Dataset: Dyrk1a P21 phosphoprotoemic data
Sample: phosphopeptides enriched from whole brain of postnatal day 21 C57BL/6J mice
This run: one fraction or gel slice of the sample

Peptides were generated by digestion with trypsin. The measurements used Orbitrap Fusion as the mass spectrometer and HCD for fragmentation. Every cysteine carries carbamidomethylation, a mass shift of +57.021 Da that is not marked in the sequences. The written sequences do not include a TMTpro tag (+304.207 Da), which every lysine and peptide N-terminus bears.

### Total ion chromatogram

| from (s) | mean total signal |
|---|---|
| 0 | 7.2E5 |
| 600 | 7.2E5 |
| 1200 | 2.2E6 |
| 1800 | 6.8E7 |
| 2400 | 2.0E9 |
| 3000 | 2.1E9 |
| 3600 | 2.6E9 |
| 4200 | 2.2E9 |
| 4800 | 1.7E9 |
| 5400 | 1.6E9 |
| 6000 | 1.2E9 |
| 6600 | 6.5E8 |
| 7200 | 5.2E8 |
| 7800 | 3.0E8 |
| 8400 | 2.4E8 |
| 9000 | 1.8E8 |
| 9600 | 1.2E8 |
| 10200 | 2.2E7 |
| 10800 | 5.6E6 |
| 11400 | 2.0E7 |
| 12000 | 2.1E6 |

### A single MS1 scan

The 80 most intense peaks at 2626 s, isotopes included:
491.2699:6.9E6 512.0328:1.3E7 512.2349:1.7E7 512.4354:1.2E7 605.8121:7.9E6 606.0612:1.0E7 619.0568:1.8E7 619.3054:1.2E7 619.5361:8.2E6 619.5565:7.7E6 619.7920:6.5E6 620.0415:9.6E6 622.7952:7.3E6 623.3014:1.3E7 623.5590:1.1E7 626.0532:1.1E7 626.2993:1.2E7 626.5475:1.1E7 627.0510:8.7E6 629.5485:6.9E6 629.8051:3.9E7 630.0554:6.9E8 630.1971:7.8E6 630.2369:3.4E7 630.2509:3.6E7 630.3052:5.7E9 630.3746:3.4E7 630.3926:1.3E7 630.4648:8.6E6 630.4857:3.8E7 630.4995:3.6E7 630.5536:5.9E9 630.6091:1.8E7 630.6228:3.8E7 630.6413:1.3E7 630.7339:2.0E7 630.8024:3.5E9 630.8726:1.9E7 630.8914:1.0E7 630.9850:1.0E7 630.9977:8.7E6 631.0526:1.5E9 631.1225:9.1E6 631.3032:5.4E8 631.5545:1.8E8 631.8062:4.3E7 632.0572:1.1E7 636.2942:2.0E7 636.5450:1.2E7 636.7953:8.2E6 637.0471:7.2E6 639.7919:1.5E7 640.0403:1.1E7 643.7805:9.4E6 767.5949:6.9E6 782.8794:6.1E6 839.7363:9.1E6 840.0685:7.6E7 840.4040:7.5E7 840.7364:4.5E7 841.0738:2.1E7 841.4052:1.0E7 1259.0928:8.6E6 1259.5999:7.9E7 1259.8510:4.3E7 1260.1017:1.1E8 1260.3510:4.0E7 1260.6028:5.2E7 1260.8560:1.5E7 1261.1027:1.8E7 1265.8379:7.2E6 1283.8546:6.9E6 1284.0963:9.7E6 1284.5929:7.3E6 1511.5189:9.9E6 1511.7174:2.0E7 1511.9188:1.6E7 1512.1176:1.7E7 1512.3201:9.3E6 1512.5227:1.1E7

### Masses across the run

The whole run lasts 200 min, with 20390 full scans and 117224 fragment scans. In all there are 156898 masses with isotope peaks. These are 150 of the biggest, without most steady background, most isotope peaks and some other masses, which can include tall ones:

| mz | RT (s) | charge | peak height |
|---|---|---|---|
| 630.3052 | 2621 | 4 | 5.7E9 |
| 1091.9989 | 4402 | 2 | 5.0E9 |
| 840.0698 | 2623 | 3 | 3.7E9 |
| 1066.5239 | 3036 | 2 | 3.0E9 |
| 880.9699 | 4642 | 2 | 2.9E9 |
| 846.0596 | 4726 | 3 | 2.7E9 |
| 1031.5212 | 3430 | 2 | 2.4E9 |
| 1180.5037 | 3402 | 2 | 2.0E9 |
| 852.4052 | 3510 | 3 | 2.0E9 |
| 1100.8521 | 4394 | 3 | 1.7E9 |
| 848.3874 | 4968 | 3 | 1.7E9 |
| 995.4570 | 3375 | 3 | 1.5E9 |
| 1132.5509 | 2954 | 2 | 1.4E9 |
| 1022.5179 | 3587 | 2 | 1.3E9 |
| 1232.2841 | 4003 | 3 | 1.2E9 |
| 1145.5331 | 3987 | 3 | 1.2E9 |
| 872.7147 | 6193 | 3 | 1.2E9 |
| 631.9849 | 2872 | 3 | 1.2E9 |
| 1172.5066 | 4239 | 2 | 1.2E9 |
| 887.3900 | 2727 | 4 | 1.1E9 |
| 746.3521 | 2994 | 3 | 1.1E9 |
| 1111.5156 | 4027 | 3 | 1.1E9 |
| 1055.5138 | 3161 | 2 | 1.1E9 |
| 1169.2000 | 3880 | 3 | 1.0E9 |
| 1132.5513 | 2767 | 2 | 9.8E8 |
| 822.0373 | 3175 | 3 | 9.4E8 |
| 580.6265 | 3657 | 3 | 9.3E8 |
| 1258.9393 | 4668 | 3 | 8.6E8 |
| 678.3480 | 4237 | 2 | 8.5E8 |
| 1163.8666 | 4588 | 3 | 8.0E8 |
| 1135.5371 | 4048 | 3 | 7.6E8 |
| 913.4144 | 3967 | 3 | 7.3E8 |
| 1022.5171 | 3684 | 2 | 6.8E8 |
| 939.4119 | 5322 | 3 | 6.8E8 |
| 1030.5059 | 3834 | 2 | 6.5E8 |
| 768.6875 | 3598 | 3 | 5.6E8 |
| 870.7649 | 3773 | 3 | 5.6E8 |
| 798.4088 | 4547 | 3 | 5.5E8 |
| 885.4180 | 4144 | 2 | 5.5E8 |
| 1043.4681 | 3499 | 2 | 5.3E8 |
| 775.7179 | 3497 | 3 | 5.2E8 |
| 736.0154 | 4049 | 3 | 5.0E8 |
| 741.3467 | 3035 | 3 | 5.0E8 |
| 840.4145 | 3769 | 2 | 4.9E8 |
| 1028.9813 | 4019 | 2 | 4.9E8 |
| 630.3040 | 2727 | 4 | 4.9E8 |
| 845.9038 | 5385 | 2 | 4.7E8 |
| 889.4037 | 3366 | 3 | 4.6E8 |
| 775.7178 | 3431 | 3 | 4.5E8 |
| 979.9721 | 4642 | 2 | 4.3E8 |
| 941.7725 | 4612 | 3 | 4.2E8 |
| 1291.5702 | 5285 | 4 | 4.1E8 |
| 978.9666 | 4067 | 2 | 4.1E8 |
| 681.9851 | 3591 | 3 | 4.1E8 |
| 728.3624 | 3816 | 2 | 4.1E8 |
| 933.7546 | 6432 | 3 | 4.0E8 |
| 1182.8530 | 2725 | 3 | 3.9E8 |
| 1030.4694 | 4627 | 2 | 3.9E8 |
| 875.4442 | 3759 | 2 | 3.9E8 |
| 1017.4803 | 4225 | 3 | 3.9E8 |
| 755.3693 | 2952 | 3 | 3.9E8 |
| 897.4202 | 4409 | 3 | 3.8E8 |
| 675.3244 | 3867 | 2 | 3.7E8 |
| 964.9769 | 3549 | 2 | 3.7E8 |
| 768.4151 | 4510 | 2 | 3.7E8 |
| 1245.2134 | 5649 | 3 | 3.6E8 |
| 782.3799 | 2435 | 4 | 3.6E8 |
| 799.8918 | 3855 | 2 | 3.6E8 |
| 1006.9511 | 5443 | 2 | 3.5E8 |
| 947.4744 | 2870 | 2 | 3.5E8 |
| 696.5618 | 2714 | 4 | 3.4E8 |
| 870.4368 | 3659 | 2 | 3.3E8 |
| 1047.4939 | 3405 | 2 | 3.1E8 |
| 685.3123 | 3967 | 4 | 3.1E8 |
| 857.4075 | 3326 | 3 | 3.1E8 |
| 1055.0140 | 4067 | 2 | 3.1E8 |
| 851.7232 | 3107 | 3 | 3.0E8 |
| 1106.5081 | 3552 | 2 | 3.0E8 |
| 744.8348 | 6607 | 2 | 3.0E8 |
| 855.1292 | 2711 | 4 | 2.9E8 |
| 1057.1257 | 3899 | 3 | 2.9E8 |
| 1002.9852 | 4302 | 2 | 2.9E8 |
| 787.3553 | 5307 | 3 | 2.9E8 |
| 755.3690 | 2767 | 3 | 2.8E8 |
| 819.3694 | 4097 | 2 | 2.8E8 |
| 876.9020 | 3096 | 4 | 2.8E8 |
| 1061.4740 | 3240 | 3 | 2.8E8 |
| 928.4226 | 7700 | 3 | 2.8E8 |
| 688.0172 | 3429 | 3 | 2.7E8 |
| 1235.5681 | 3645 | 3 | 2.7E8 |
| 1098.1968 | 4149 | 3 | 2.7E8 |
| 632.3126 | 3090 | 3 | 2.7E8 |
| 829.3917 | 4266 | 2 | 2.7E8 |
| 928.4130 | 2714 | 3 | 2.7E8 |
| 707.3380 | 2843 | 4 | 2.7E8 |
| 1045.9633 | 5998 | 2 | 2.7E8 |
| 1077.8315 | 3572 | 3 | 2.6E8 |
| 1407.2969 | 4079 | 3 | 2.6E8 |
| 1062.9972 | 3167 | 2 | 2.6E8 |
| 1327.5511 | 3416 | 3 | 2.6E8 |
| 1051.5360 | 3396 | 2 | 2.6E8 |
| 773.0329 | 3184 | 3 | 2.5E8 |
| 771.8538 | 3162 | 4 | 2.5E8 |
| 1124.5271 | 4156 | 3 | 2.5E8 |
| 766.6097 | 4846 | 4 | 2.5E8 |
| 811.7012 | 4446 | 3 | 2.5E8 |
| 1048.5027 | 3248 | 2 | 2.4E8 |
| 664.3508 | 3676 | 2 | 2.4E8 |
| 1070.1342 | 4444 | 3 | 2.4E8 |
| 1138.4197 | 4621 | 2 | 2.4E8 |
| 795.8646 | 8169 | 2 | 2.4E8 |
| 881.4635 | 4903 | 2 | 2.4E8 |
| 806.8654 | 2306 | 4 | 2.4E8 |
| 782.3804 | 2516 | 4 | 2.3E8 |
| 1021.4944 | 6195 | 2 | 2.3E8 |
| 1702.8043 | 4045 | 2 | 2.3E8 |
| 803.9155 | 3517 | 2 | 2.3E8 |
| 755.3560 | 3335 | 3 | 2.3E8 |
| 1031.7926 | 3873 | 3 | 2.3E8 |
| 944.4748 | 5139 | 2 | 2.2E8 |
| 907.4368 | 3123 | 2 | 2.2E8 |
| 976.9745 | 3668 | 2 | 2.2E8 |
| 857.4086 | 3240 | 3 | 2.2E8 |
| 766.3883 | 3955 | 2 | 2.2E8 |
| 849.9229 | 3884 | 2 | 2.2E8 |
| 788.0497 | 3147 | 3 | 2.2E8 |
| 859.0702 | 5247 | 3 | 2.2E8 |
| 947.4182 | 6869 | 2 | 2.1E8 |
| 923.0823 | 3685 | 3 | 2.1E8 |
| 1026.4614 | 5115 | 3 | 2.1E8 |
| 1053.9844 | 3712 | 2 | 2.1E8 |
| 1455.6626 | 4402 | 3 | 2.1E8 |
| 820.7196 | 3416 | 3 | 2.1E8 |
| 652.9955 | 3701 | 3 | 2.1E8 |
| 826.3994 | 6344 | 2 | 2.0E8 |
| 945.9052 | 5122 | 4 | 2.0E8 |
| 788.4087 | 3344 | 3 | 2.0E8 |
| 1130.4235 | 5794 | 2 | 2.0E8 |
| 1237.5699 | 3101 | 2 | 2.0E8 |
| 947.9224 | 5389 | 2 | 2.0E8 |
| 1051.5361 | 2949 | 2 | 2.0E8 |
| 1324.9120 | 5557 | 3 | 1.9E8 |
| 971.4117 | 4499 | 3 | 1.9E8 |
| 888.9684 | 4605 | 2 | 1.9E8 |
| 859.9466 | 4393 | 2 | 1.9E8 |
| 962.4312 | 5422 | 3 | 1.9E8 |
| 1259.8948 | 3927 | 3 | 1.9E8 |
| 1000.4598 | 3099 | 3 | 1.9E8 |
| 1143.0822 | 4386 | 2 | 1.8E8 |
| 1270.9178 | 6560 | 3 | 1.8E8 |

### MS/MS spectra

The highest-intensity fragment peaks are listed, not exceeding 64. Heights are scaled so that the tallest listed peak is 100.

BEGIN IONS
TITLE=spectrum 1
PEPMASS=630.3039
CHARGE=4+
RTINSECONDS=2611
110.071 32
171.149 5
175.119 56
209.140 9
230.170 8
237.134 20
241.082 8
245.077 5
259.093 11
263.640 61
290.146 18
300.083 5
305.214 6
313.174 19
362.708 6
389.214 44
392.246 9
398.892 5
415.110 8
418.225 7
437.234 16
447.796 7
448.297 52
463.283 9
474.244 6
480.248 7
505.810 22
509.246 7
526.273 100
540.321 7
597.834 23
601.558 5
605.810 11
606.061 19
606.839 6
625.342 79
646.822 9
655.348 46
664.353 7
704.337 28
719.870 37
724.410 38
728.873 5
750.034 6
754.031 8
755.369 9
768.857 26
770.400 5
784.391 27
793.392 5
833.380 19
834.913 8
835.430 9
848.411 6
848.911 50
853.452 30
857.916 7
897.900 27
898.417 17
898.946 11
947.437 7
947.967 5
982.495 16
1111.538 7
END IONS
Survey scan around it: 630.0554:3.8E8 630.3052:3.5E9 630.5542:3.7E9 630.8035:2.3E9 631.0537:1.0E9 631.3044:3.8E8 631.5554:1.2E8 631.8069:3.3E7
Annotated peaks:
110.071: H immonium
175.119: y1
209.140: internal-VH-28
237.134: internal-VH
241.082: internal-EE-18
245.077: internal-DE
259.093: internal-EE
263.640: y4(2+)
290.146: y2
305.214: cleaved tag
313.174: y5(2+)
362.708: y6(2+)
389.214: y3
392.246: b1
418.225: y7-18(2+)
448.297: b3(2+)
463.283: b2
505.810: b4(2+)
509.246: y4-17
526.273: y4
540.321: b5-98(2+)
597.834: b6-98(2+)
605.810: precursor-98(4+)
606.061: precursor-98(4+) 13C
625.342: y5
646.822: b6(2+)
655.348: b7-98(2+)
704.337: b7(2+)
719.870: b8-98(2+)
724.410: y6
768.857: b8(2+)
784.391: b9-98(2+)
833.380: b9(2+)
848.911: b10-98(2+)
853.452: y7
897.900: b10(2+)
947.437: b11(2+)
982.495: y8
1111.538: y9
Best match: SAKDS(+79.97)DDEEEVVHVDR
ID confidence: 99%
From: Syntaxin-1B (Stx1b, P61264)

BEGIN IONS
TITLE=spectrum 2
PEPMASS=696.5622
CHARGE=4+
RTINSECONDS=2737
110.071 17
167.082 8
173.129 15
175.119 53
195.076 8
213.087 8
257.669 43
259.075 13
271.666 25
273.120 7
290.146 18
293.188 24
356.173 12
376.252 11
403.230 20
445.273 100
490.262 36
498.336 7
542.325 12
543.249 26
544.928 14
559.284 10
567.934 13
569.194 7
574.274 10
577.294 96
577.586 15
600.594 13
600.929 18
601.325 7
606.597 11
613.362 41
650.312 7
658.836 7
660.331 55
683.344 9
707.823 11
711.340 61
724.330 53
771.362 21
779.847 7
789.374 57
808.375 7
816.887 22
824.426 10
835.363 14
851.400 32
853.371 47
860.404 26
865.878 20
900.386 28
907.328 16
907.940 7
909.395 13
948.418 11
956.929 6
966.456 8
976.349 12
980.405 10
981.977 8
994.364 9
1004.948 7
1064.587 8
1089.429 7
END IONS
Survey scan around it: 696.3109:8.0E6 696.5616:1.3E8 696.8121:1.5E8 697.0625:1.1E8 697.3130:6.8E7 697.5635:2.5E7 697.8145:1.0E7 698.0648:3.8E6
Annotated peaks:
110.071: H immonium
175.119: y1
273.120: y2-17
290.146: y2
376.252: b1
403.230: y3
445.273: b2-98
490.262: y4
542.325: b3-98
543.249: b2
559.284: y5-18
577.294: y5
577.586: b15(3+)
601.325: b10-98(2+)
606.597: b16(3+)
613.362: b4-98
650.312: b10(2+)
658.836: b11-98(2+)
660.331: y6-64
683.344: a4
707.823: b11(2+)
711.340: b4
724.330: y6
779.847: b13(2+)
789.374: y7-64
816.887: b15-98(2+)
824.426: b5
835.363: y7-18
853.371: y7
860.404: b16-98(2+)
865.878: b15(2+)
900.386: b16-18(2+)
909.395: b16(2+)
956.929: b17-18(2+)
966.456: y8
980.405: y19(2+)
1064.587: b9-98
Best match: AS(+79.97)PALGSGHHDGSGDSLEM(+15.99)SSLDR
ID confidence: 99%
From: Mitochondrial import receptor subunit TOM70 (Tomm70, Q9CZW5)

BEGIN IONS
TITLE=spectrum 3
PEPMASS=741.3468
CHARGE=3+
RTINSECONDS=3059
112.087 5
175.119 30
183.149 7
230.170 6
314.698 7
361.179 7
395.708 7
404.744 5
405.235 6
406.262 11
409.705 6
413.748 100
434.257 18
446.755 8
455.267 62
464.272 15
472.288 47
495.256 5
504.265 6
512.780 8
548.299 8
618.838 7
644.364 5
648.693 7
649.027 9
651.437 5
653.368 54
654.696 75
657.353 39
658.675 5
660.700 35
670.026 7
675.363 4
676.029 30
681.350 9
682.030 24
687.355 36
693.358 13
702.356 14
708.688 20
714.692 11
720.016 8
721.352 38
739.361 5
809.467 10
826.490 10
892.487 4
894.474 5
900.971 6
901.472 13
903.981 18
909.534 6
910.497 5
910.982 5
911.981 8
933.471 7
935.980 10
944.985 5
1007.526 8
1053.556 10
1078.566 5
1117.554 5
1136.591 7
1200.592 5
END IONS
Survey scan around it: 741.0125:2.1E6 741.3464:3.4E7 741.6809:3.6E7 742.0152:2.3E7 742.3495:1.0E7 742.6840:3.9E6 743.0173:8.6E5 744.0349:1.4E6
Annotated peaks:
112.087: R-17 immonium
175.119: y1
314.698: y5(2+)
404.744: y7-18(2+)
405.235: y7-17(2+)
406.262: a1
413.748: y7(2+)
434.257: b1
472.288: y4
512.780: y9-98(2+)
548.299: y10-98(2+)
653.368: y12-98(2+)
702.356: y12(2+)
708.688: precursor-98(3+)
720.016: precursor-64(3+)
721.352: b4-98
809.467: y7-17
826.490: y7
909.534: y8-98
1117.554: b8-98
Best match: EM(+15.99)GT(+79.97)PLADT(+79.97)PTRPVTR
ID confidence: 99%
From: Dihydropyrimidinase-related protein 5 (Dpysl5, Q9EQF6)

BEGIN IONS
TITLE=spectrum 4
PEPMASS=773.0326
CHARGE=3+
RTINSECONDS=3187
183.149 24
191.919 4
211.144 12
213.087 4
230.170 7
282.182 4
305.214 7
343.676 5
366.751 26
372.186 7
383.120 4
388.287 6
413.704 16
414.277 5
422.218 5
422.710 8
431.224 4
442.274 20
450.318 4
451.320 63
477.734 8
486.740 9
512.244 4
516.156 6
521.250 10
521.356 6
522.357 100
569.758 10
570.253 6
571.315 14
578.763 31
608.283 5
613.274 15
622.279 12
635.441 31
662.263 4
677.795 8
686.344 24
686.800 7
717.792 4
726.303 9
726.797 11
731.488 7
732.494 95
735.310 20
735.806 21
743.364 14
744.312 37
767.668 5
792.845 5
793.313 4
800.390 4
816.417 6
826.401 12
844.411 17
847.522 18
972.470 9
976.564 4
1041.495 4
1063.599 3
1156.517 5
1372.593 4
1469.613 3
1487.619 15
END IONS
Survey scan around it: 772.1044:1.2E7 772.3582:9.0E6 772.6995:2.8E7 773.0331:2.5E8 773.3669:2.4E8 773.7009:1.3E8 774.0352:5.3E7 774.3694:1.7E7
Annotated peaks:
183.149: internal-PL-28
211.144: internal-PL
213.087: internal-DP
282.182: internal-PLA
305.214: cleaved tag
343.676: b3(2+)
366.751: y4(2+)
372.186: b4(2+)
413.704: b5-18(2+)
414.277: a1
422.710: b5(2+)
442.274: b1
451.320: y1
477.734: b6-18(2+)
486.740: b6(2+)
521.250: b7-98(2+)
522.357: y2
571.315: b2
578.763: b8-98(2+)
622.279: b9-98(2+)
635.441: y3
662.263: b9-18(2+)
686.344: b3
686.800: b10-98(2+)
732.494: y4
743.364: b4
744.312: b11-98(2+)
792.845: b12-98(2+)
816.417: a5
826.401: b5-18
844.411: b5
847.522: y5
972.470: b6
976.564: y6
1041.495: b7-98
1063.599: y7
1156.517: b8-98
1372.593: b10-98
1487.619: b11-98
Best match: HEDGTQS(+79.97)DSEDPLAK
ID confidence: 99%
From: Centrosomal protein of 170 kDa protein B (Cep170b, Q80U49)

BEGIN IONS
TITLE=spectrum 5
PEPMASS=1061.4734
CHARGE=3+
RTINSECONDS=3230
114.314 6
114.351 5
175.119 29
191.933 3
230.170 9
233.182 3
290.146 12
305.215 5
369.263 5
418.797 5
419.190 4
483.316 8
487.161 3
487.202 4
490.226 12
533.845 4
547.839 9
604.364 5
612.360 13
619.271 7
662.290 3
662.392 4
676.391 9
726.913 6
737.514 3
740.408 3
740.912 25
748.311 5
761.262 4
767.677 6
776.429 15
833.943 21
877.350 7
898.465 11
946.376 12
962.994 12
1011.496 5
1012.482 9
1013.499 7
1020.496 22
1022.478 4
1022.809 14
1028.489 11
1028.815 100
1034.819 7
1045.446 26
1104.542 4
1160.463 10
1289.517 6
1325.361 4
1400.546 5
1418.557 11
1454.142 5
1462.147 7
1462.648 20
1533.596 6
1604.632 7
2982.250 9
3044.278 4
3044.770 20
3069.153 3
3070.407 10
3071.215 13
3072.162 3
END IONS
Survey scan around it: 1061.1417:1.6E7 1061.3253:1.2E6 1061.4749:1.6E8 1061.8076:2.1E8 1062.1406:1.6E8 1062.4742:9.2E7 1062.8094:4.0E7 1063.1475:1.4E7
Annotated peaks:
175.119: y1
290.146: y2
305.215: cleaved tag
369.263: b1(2+)
418.797: b2(2+)
419.190: y3
483.316: b3(2+)
487.202: internal-VEEE
490.226: y4
547.839: b4(2+)
612.360: b5(2+)
619.271: y5
676.391: b6(2+)
737.514: b1
740.912: b7(2+)
748.311: y6
776.429: b8(2+)
833.943: b9(2+)
877.350: y7
898.465: b10(2+)
946.376: y8-98
962.994: b11(2+)
1011.496: b12-18(2+)
1020.496: b12(2+)
1028.815: precursor-98(3+)
1045.446: y9-98
1104.542: b14-98(2+)
1160.463: y10-98
1289.517: y11-98
1418.557: y12-98
1533.596: y13-98
1604.632: y14-98
Best match: KVEEEQEADEEDVS(+79.97)EEEAEDR
ID confidence: 99%
From: Thioredoxin-related transmembrane protein 1 (Tmx1, Q8VBT0)

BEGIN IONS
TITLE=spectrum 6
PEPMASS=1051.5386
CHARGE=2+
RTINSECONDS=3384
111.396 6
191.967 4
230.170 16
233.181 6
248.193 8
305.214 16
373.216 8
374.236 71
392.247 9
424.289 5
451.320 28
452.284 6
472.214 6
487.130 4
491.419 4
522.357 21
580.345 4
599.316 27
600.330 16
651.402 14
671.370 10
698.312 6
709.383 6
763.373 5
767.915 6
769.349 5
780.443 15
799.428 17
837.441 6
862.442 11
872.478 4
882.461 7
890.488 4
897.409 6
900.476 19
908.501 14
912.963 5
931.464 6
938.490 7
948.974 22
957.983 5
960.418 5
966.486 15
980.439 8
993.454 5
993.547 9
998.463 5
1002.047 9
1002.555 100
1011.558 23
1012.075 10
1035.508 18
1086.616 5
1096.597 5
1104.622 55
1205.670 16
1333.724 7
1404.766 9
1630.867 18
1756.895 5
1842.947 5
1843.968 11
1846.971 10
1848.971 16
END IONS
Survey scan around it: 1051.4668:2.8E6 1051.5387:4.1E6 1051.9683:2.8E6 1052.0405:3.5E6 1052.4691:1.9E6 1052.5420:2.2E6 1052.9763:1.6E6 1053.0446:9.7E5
Annotated peaks:
305.214: cleaved tag
451.320: y1
472.214: b1
522.357: y2
600.330: b3-98
651.402: y3
671.370: b4-98
698.312: b3
769.349: b4
780.443: y4
799.428: b5-98
890.488: y5-18
897.409: b5
900.476: b6-98
908.501: y5
980.439: b6-18
1002.555: precursor-98(2+)
1086.616: y7-18
1096.597: b8-98
1104.622: y7
1205.670: y8
1333.724: y9
1404.766: y10
1630.867: y12
Best match: S(+79.97)PEAQTPVQEEAK
ID confidence: 99%
From: Neurofilament heavy polypeptide (Nefh, P19246)

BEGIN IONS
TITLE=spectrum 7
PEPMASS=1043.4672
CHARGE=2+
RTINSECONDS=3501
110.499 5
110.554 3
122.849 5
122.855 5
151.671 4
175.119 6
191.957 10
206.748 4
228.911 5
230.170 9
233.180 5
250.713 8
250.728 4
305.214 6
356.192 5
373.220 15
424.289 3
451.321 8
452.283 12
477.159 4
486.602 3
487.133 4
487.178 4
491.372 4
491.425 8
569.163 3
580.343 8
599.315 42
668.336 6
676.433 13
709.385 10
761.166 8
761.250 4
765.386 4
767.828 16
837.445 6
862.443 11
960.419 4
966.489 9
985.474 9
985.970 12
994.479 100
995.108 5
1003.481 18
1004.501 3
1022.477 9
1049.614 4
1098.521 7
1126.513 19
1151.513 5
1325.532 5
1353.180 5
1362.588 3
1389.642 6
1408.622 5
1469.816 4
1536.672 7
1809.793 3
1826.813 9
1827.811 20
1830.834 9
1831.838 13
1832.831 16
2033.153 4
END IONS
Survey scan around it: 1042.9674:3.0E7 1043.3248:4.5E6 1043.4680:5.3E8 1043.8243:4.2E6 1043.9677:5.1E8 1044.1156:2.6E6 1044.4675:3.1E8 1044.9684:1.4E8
Annotated peaks:
175.119: y1
305.214: cleaved tag
356.192: y3-17
373.220: y3
424.289: a1
452.283: b1
580.343: b2
599.315: y5
668.336: y6-98
709.385: b3
765.386: y7-98
837.445: b4
862.443: y8-98
960.419: y8
966.489: b5
994.479: precursor-98(2+)
1022.477: y9-98
1098.521: a6
1126.513: b6
1151.513: y10-98
1389.642: b9-98
1408.622: y12-98
1536.672: y13-98
Best match: FQEQECPPS(+79.97)PEPTR
ID confidence: 99%
From: Ras-related protein R-Ras2 (Rras2, P62071)

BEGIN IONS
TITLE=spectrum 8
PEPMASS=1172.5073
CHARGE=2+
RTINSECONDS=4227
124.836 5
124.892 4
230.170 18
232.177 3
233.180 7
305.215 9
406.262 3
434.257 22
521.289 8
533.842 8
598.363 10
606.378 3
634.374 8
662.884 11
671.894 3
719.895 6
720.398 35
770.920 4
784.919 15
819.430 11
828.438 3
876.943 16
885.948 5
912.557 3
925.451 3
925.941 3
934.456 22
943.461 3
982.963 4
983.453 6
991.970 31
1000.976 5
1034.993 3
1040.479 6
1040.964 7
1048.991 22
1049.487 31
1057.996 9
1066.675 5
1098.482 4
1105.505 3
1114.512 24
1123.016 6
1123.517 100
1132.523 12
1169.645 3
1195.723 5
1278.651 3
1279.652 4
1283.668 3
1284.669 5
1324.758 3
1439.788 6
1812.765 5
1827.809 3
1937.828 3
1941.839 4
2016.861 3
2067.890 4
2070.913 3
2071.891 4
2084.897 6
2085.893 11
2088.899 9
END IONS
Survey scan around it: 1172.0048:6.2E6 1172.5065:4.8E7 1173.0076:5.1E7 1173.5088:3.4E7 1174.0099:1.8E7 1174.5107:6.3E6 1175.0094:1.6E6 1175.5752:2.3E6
Annotated peaks:
305.215: cleaved tag
406.262: a1
434.257: b1
521.289: b2
606.378: a3
634.374: b3
720.398: b7(2+)
784.919: b8(2+)
819.430: b9-98(2+)
876.943: b10-98(2+)
934.456: b11-98(2+)
983.453: b11(2+)
991.970: b12-98(2+)
1040.964: b12(2+)
1048.991: b13-98(2+)
1049.487: b13-98(2+) 13C
1066.675: b4
1123.517: precursor-98(2+)
1195.723: b5
1324.758: b6
1439.788: b7
1812.765: y13-98
Best match: ESLKEEDES(+79.97)DDDNM
ID confidence: 99%
From: Proteasome subunit alpha type-3 (Psma3, O70435)

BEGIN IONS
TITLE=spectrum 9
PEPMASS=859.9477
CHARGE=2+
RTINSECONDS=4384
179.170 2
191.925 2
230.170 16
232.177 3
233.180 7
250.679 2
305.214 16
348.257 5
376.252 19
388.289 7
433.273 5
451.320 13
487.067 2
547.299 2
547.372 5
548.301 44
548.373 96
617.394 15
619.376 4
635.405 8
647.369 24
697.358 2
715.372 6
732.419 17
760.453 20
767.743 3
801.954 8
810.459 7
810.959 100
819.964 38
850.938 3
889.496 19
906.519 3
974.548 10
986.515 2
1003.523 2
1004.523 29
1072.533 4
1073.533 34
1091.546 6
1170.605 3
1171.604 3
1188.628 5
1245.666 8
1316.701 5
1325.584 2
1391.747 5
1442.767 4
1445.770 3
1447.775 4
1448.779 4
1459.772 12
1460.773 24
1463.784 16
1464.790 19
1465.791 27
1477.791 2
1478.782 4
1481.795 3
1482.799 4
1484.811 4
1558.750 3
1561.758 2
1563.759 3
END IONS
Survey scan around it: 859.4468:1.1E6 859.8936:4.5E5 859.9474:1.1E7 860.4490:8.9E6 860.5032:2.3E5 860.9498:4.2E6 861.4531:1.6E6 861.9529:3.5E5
Annotated peaks:
305.214: cleaved tag
348.257: a1
376.252: b1
433.273: b2
451.320: y1
548.301: b3
548.373: y2
617.394: y3-98
619.376: a4
647.369: b4
697.358: y3-18
715.372: y3
732.419: y4-98
760.453: b5
810.959: precursor-98(2+)
850.938: precursor-18(2+)
889.496: b6
974.548: y6-98
986.515: b7-18
1004.523: b7
1072.533: y6
1170.605: b9-98
1171.604: y7
1245.666: y9-98
Best match: AGDVLEDS(+79.97)PK
ID confidence: 99%
From: Hepatoma-derived growth factor (Hdgf, P51859)

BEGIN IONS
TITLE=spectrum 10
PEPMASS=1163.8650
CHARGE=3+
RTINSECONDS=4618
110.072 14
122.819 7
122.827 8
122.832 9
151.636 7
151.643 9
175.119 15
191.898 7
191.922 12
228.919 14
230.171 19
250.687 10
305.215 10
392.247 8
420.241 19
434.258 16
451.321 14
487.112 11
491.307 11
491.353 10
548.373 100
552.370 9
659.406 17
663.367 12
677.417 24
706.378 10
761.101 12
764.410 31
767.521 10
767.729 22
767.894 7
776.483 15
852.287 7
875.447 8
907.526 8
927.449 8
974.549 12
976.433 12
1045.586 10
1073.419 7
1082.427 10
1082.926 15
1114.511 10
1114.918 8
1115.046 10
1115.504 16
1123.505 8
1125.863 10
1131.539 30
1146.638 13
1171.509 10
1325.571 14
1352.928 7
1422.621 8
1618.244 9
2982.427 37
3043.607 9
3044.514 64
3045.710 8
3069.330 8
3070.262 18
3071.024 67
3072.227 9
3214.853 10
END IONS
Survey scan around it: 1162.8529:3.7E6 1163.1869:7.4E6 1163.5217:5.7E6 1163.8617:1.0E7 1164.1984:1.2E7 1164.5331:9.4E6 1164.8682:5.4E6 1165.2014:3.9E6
Annotated peaks:
110.072: H immonium
305.215: cleaved tag
434.258: b1
451.321: y1
548.373: y2
659.406: y3-18
663.367: b3
677.417: y3
706.378: b10(2+)
764.410: b4
776.483: y4
907.526: y5
927.449: b14-98(2+)
974.549: b6
976.433: b14(2+)
1045.586: b7
1146.638: b8
1422.621: b22-98(2+)
Best match: ETQTPLATHQS(+79.97)EEDEEDEEMVEPK
ID confidence: 99%
From: Cytoplasmic dynein 1 intermediate chain 1 (Dync1i1, O88485)

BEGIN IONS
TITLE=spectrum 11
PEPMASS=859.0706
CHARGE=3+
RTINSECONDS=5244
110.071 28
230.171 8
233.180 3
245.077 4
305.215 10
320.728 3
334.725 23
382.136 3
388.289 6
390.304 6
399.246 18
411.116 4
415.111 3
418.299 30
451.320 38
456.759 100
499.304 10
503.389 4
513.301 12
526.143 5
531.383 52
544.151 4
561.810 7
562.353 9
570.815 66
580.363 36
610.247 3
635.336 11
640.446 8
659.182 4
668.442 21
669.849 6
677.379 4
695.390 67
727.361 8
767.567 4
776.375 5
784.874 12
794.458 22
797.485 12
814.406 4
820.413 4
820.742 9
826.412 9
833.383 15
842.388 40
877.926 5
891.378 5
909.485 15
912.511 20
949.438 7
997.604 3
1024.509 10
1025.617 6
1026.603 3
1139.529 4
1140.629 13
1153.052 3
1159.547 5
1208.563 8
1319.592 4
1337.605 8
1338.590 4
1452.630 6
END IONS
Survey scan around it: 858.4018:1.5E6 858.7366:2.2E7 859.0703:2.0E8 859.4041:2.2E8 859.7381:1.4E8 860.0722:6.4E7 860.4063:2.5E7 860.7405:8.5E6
Annotated peaks:
110.071: H immonium
245.077: internal-ED
305.215: cleaved tag
334.725: b3(2+)
382.136: internal-HED
390.304: a1
399.246: b4(2+)
418.299: b1
451.320: y1
456.759: b5(2+)
503.389: a2
513.301: b6(2+)
531.383: b2
561.810: b7-18(2+)
562.353: y2-18
570.815: b7(2+)
580.363: y2
635.336: b8(2+)
640.446: a3
668.442: b3
669.849: b9-98(2+)
677.379: y3-18
695.390: y3
727.361: b10-98(2+)
784.874: b11-98(2+)
794.458: y4
797.485: b4
826.412: precursor-98(3+)
842.388: b12-98(2+)
891.378: b12(2+)
909.485: y5
912.511: b5
949.438: b14-98(2+)
1024.509: y6
1140.629: b7
1208.563: y8-98
1337.605: y9-98
1452.630: y10-98
Best match: LLHEDLDES(+79.97)DDDVDEK
ID confidence: 99%
From: Arf-GAP with SH3 domain, ANK repeat and PH domain-containing protein 2 (Asap2, Q7SIG6)

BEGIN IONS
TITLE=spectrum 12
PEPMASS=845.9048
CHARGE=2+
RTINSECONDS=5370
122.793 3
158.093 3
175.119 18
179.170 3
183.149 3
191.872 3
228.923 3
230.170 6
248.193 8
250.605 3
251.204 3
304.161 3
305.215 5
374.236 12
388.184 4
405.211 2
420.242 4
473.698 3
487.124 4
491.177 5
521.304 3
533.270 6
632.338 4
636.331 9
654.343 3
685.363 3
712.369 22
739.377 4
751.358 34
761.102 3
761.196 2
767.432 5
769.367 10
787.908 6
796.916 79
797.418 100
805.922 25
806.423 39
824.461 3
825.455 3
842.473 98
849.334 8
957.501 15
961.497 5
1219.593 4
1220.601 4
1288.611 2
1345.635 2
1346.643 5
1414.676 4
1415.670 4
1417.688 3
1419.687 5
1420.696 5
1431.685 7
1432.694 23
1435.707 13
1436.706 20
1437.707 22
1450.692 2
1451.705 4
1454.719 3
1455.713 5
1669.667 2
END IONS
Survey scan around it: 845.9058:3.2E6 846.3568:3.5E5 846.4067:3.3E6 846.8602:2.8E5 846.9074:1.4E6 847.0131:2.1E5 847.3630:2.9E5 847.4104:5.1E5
Annotated peaks:
158.093: y1-17
175.119: y1
304.161: y2
305.215: cleaved tag
388.184: y3-17
405.211: y3
521.304: b2-98
533.270: y4
632.338: y5
636.331: b3-98
751.358: b4-98
796.916: precursor-98(2+)
797.418: precursor-98(2+) 13C
824.461: y7-18
825.455: y7-17
842.473: y7
849.334: b4
957.501: y8
961.497: b6-98
1219.593: y10
1220.601: y10 13C
Best match: S(+79.97)FDDPIVQTER
ID confidence: 99%
From: Heat shock 70 kDa protein 4L (Hspa4l, P48722)

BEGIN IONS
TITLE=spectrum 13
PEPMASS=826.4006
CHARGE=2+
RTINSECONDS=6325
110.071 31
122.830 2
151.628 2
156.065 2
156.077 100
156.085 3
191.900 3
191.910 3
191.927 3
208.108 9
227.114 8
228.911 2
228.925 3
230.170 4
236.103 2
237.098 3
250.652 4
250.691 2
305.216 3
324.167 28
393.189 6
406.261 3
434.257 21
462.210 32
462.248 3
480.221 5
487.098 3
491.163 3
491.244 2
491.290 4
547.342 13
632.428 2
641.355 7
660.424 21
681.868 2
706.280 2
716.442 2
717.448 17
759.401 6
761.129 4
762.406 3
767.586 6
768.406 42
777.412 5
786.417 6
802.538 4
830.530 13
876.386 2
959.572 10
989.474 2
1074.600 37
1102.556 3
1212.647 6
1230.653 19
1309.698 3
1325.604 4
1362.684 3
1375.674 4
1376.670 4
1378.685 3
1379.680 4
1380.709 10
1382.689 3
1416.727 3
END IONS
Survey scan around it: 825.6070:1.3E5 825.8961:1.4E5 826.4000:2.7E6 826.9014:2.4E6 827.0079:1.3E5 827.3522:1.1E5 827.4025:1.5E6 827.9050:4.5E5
Annotated peaks:
110.071: H immonium
156.077: y1
227.114: y2
305.216: cleaved tag
324.167: y3
393.189: y4-98
406.261: a1
434.257: b1
480.221: y5-98
491.163: y4
547.342: b2
632.428: a3
660.424: b3
717.448: b4
777.412: precursor-98(2+)
802.538: a5
830.530: b5
959.572: b6
1074.600: b7
1230.653: b9-98
Best match: ELLGLEDSS(+79.97)PAH
ID confidence: 99%
From: PiggyBac transposable element-derived protein 5 (Pgbd5, D3YZI9)

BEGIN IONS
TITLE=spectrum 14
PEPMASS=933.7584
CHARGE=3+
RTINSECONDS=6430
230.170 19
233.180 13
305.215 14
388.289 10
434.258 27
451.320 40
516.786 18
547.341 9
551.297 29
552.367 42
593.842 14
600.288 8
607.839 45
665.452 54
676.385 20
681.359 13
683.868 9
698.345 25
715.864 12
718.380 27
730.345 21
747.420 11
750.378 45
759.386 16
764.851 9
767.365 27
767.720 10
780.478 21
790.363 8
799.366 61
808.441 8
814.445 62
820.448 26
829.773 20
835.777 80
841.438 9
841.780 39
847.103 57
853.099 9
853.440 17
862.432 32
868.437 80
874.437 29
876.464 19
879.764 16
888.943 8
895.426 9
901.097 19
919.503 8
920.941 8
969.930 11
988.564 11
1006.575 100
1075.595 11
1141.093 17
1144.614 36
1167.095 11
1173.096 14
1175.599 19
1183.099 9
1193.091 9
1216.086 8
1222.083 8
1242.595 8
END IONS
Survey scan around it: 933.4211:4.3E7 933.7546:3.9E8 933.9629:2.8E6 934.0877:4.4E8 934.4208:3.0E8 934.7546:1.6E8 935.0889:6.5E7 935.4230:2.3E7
Annotated peaks:
305.215: cleaved tag
434.258: b1
451.320: y1
516.786: b6(2+)
547.341: b2
551.297: b7-98(2+)
552.367: y2
600.288: b7(2+)
607.839: b8-98(2+)
665.452: y3
676.385: b3
681.359: b9-98(2+)
730.345: b9(2+)
747.420: b4
764.851: b10-98(2+)
780.478: y4
876.464: b5
901.097: precursor-98(3+)
988.564: y6-18
1006.575: y6
1075.595: y7-98
1242.595: y8-98
Best match: ELEAERS(+79.97)LM(+15.99)S(+79.97)S(+79.97)PEDLTK
ID confidence: 99%
From: Microtubule-associated protein 1B (Map1b, P14873)

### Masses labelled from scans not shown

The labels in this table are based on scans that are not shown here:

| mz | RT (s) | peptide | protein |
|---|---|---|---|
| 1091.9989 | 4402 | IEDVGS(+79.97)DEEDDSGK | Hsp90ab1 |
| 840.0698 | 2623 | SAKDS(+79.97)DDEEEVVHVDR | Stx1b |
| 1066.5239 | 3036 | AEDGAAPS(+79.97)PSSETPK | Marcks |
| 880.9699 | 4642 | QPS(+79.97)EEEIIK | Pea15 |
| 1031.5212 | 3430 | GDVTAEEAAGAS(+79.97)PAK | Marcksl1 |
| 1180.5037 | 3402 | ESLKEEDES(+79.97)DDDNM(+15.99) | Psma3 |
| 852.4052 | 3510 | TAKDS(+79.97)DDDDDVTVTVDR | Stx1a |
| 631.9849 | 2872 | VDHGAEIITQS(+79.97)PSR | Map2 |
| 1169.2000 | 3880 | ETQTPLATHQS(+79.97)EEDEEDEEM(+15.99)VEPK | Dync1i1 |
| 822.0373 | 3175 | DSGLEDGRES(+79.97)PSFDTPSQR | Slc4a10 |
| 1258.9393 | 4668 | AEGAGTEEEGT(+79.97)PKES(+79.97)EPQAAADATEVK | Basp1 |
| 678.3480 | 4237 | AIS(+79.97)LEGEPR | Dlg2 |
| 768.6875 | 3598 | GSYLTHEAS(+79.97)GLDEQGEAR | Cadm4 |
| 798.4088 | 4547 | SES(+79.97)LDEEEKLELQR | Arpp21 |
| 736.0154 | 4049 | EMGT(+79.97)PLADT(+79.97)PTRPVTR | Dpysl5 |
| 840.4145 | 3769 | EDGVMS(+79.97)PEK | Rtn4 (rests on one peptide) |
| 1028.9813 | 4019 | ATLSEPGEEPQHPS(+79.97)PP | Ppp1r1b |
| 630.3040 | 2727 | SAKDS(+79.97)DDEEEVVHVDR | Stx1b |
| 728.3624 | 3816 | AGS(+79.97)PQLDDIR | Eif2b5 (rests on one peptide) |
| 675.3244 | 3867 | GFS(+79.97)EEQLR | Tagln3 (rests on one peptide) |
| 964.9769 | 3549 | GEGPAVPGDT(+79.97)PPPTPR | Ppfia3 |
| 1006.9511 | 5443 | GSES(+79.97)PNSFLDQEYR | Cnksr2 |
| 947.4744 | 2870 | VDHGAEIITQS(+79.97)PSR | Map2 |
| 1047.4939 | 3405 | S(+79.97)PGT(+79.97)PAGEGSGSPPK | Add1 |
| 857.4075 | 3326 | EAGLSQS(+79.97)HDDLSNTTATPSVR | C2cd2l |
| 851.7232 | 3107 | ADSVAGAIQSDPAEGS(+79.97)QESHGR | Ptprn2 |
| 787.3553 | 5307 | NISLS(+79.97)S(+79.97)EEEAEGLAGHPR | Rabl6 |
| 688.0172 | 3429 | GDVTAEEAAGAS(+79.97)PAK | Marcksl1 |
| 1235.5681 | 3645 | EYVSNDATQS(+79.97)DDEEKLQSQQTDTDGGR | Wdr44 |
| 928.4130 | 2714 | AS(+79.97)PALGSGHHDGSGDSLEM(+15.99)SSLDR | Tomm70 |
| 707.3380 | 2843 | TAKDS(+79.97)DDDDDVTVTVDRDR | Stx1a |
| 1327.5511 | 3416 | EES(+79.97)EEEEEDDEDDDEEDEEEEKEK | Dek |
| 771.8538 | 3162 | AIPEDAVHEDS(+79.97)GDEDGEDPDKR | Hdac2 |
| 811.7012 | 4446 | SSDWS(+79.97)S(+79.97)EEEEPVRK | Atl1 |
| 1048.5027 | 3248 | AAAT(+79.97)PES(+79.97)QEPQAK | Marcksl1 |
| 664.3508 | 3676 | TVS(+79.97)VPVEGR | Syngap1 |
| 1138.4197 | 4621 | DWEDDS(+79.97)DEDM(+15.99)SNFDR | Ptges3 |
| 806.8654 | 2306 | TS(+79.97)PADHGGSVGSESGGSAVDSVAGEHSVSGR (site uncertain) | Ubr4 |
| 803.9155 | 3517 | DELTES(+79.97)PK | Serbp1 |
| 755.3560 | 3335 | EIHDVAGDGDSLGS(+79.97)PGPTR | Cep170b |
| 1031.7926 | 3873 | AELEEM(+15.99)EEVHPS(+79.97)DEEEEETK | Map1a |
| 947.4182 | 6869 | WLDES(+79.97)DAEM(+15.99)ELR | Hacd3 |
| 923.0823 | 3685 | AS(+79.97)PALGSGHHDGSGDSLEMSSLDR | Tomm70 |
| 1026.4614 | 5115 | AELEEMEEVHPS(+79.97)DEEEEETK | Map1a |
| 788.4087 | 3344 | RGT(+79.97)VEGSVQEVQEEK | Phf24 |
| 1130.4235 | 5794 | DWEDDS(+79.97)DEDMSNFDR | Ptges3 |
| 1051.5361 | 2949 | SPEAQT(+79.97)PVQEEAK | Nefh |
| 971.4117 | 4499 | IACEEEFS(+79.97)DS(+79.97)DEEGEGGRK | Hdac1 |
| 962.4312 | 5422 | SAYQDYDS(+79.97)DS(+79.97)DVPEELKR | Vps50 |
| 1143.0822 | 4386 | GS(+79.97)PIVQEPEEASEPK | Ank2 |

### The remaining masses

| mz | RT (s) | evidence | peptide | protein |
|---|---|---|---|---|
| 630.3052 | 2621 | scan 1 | SAKDS(+79.97)DDEEEVVHVDR | Stx1b |
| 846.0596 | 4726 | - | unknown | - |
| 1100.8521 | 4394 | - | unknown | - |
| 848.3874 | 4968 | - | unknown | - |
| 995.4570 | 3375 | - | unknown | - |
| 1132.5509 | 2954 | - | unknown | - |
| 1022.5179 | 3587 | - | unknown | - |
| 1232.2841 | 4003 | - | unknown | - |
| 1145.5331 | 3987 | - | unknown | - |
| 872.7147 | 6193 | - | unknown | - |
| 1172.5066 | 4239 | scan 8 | ESLKEEDES(+79.97)DDDNM | Psma3 |
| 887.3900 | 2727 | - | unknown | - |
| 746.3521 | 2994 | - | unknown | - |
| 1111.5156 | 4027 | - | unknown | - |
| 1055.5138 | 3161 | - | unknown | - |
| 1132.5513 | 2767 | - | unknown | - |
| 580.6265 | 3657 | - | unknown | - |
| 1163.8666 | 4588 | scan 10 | ETQTPLATHQS(+79.97)EEDEEDEEMVEPK | Dync1i1 |
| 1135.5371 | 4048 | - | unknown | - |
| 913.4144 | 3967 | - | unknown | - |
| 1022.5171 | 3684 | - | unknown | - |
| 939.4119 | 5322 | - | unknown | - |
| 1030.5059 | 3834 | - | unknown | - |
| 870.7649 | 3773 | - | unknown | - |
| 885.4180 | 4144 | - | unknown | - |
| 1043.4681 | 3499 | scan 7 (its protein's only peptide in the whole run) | FQEQECPPS(+79.97)PEPTR | Rras2 (rests on one peptide) |
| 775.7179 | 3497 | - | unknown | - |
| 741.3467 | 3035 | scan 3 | EM(+15.99)GT(+79.97)PLADT(+79.97)PTRPVTR | Dpysl5 |
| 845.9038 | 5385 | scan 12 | S(+79.97)FDDPIVQTER | Hspa4l |
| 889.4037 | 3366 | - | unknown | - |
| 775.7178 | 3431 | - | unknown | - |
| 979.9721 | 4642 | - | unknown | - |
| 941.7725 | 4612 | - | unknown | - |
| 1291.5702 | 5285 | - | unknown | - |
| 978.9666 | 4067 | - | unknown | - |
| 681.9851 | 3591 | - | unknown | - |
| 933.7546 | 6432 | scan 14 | ELEAERS(+79.97)LM(+15.99)S(+79.97)S(+79.97)PEDLTK | Map1b |
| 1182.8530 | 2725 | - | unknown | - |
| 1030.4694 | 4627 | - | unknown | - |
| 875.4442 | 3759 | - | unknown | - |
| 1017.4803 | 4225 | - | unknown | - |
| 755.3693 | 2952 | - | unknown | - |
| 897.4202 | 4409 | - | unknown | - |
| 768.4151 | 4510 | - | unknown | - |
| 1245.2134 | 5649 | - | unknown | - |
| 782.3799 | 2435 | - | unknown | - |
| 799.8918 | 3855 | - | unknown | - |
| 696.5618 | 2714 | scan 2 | AS(+79.97)PALGSGHHDGSGDSLEM(+15.99)SSLDR | Tomm70 |
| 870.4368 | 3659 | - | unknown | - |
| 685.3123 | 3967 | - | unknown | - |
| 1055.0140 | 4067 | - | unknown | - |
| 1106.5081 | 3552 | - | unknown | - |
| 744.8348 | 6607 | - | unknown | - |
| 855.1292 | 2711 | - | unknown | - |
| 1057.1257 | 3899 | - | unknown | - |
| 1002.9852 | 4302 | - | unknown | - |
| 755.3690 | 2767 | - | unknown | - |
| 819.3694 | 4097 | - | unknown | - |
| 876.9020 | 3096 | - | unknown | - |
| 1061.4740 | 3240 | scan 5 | KVEEEQEADEEDVS(+79.97)EEEAEDR | Tmx1 |
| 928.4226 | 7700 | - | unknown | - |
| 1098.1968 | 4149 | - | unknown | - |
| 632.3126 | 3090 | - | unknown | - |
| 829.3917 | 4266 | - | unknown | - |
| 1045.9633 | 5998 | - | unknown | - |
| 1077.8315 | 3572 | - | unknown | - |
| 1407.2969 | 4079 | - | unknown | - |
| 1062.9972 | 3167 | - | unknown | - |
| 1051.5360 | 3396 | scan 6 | S(+79.97)PEAQTPVQEEAK | Nefh |
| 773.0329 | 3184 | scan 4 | HEDGTQS(+79.97)DSEDPLAK | Cep170b |
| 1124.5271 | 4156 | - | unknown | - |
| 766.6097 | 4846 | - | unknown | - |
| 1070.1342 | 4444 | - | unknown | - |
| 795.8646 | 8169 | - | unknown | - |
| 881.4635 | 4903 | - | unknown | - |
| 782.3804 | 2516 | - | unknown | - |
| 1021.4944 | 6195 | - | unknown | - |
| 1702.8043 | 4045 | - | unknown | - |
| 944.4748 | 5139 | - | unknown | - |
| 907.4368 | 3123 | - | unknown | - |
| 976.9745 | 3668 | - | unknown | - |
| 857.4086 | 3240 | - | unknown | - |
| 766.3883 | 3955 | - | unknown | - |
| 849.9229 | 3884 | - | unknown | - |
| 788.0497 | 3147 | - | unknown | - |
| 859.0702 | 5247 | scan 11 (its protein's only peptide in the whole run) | LLHEDLDES(+79.97)DDDVDEK | Asap2 (rests on one peptide) |
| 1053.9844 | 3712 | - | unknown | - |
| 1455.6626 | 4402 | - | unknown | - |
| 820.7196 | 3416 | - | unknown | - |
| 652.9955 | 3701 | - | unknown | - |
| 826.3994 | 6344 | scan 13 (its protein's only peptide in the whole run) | ELLGLEDSS(+79.97)PAH | Pgbd5 (rests on one peptide) |
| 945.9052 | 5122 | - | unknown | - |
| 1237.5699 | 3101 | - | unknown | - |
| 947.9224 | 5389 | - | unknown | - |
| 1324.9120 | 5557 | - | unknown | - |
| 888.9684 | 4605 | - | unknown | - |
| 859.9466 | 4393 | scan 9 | AGDVLEDS(+79.97)PK | Hdgf |
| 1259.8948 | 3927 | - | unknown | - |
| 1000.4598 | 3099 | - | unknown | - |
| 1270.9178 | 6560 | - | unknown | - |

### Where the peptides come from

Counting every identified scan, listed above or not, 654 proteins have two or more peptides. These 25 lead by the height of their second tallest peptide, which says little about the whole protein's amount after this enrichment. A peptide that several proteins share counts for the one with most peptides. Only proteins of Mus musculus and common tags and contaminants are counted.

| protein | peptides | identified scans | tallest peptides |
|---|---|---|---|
| Syntaxin-1A (Stx1a, O35526) | 5 | 14 | 2.0E9 2.7E8 4.3E6 |
| MARCKS-related protein (Marcksl1, P28667) | 7 | 36 | 2.7E8 2.4E8 7.3E6 |
| Centrosomal protein of 170 kDa protein B (Cep170b, Q80U49) | 5 | 13 | 2.5E8 2.3E8 9.3E7 |
| Ankyrin-2 (Ank2, Q8C8R3) | 29 | 83 | 5.3E8 1.8E8 7.1E7 |
| Protein NDRG2 (Ndrg2, Q9QYG0) | 6 | 19 | 1.4E8 1.3E8 6.3E7 |
| Histone deacetylase 1 (Hdac1, O09106) | 5 | 9 | 1.9E8 8.1E7 1.5E7 |
| Protein phosphatase 1 regulatory subunit 1B (Ppp1r1b, Q60829) | 4 | 12 | 4.9E8 7.4E7 1.3E6 |
| Microtubule-associated protein 2 (Map2, P20357) | 11 | 38 | 3.5E8 6.6E7 4.1E7 |
| Microtubule-associated protein 1B (Map1b, P14873) | 26 | 88 | 4.0E8 6.0E7 3.3E7 |
| Cytoplasmic dynein 1 light intermediate chain 2 (Dync1li2, Q6PDL0) | 2 | 4 | 1.2E8 5.2E7 |
| 182 kDa tankyrase-1-binding protein (Tnks1bp1, P58871) | 10 | 23 | 5.2E7 4.8E7 4.3E7 |
| cAMP-dependent protein kinase type II-beta regulatory subunit (Prkar2b, P31324) | 5 | 24 | 7.9E7 4.7E7 4.1E6 |
| Serine/arginine repetitive matrix protein 1 (Srrm1, Q52KI8) | 5 | 18 | 1.8E8 4.2E7 9.5E6 |
| Connector enhancer of kinase suppressor of ras 2 (Cnksr2, Q80YA9) | 5 | 6 | 3.5E8 4.1E7 8.1E5 |
| Septin-7 (Septin7, O55131) | 2 | 4 | 7.6E7 4.1E7 |
| Brain-enriched guanylate kinase-associated protein (Begain, Q68EF6) | 8 | 12 | 8.2E7 4.0E7 5.6E6 |
| Striatin-4 (Strn4, P58404) | 4 | 9 | 6.3E7 4.0E7 4.2E6 |
| Transforming acidic coiled-coil-containing protein 2 (Tacc2, Q9JJG0) | 2 | 3 | 5.8E7 3.6E7 |
| Zinc finger Ran-binding domain-containing protein 2 (Zranb2, Q9R020) | 7 | 10 | 8.3E7 3.5E7 1.1E7 |
| Calcium/calmodulin-dependent protein kinase type II subunit alpha (Camk2a, P11798) | 4 | 42 | 4.4E7 3.2E7 0 |
| SH3 domain-binding protein 5-like (Sh3bp5l, Q99LH9) | 4 | 6 | 6.3E7 3.0E7 4.8E6 |
| AP-3 complex subunit delta-1 (Ap3d1, O54774) | 7 | 21 | 3.6E7 2.9E7 1.0E7 |
| Protein FAM171A2 (Fam171a2, A2A699) | 7 | 12 | 5.8E7 2.9E7 1.6E7 |
| Microtubule-associated protein 1A (Map1a, Q9QYR6) | 12 | 22 | 2.3E8 2.8E7 1.8E7 |
| Protein NDRG4 (Ndrg4, Q8BTG7) | 4 | 7 | 2.9E7 2.7E7 8.0E6 |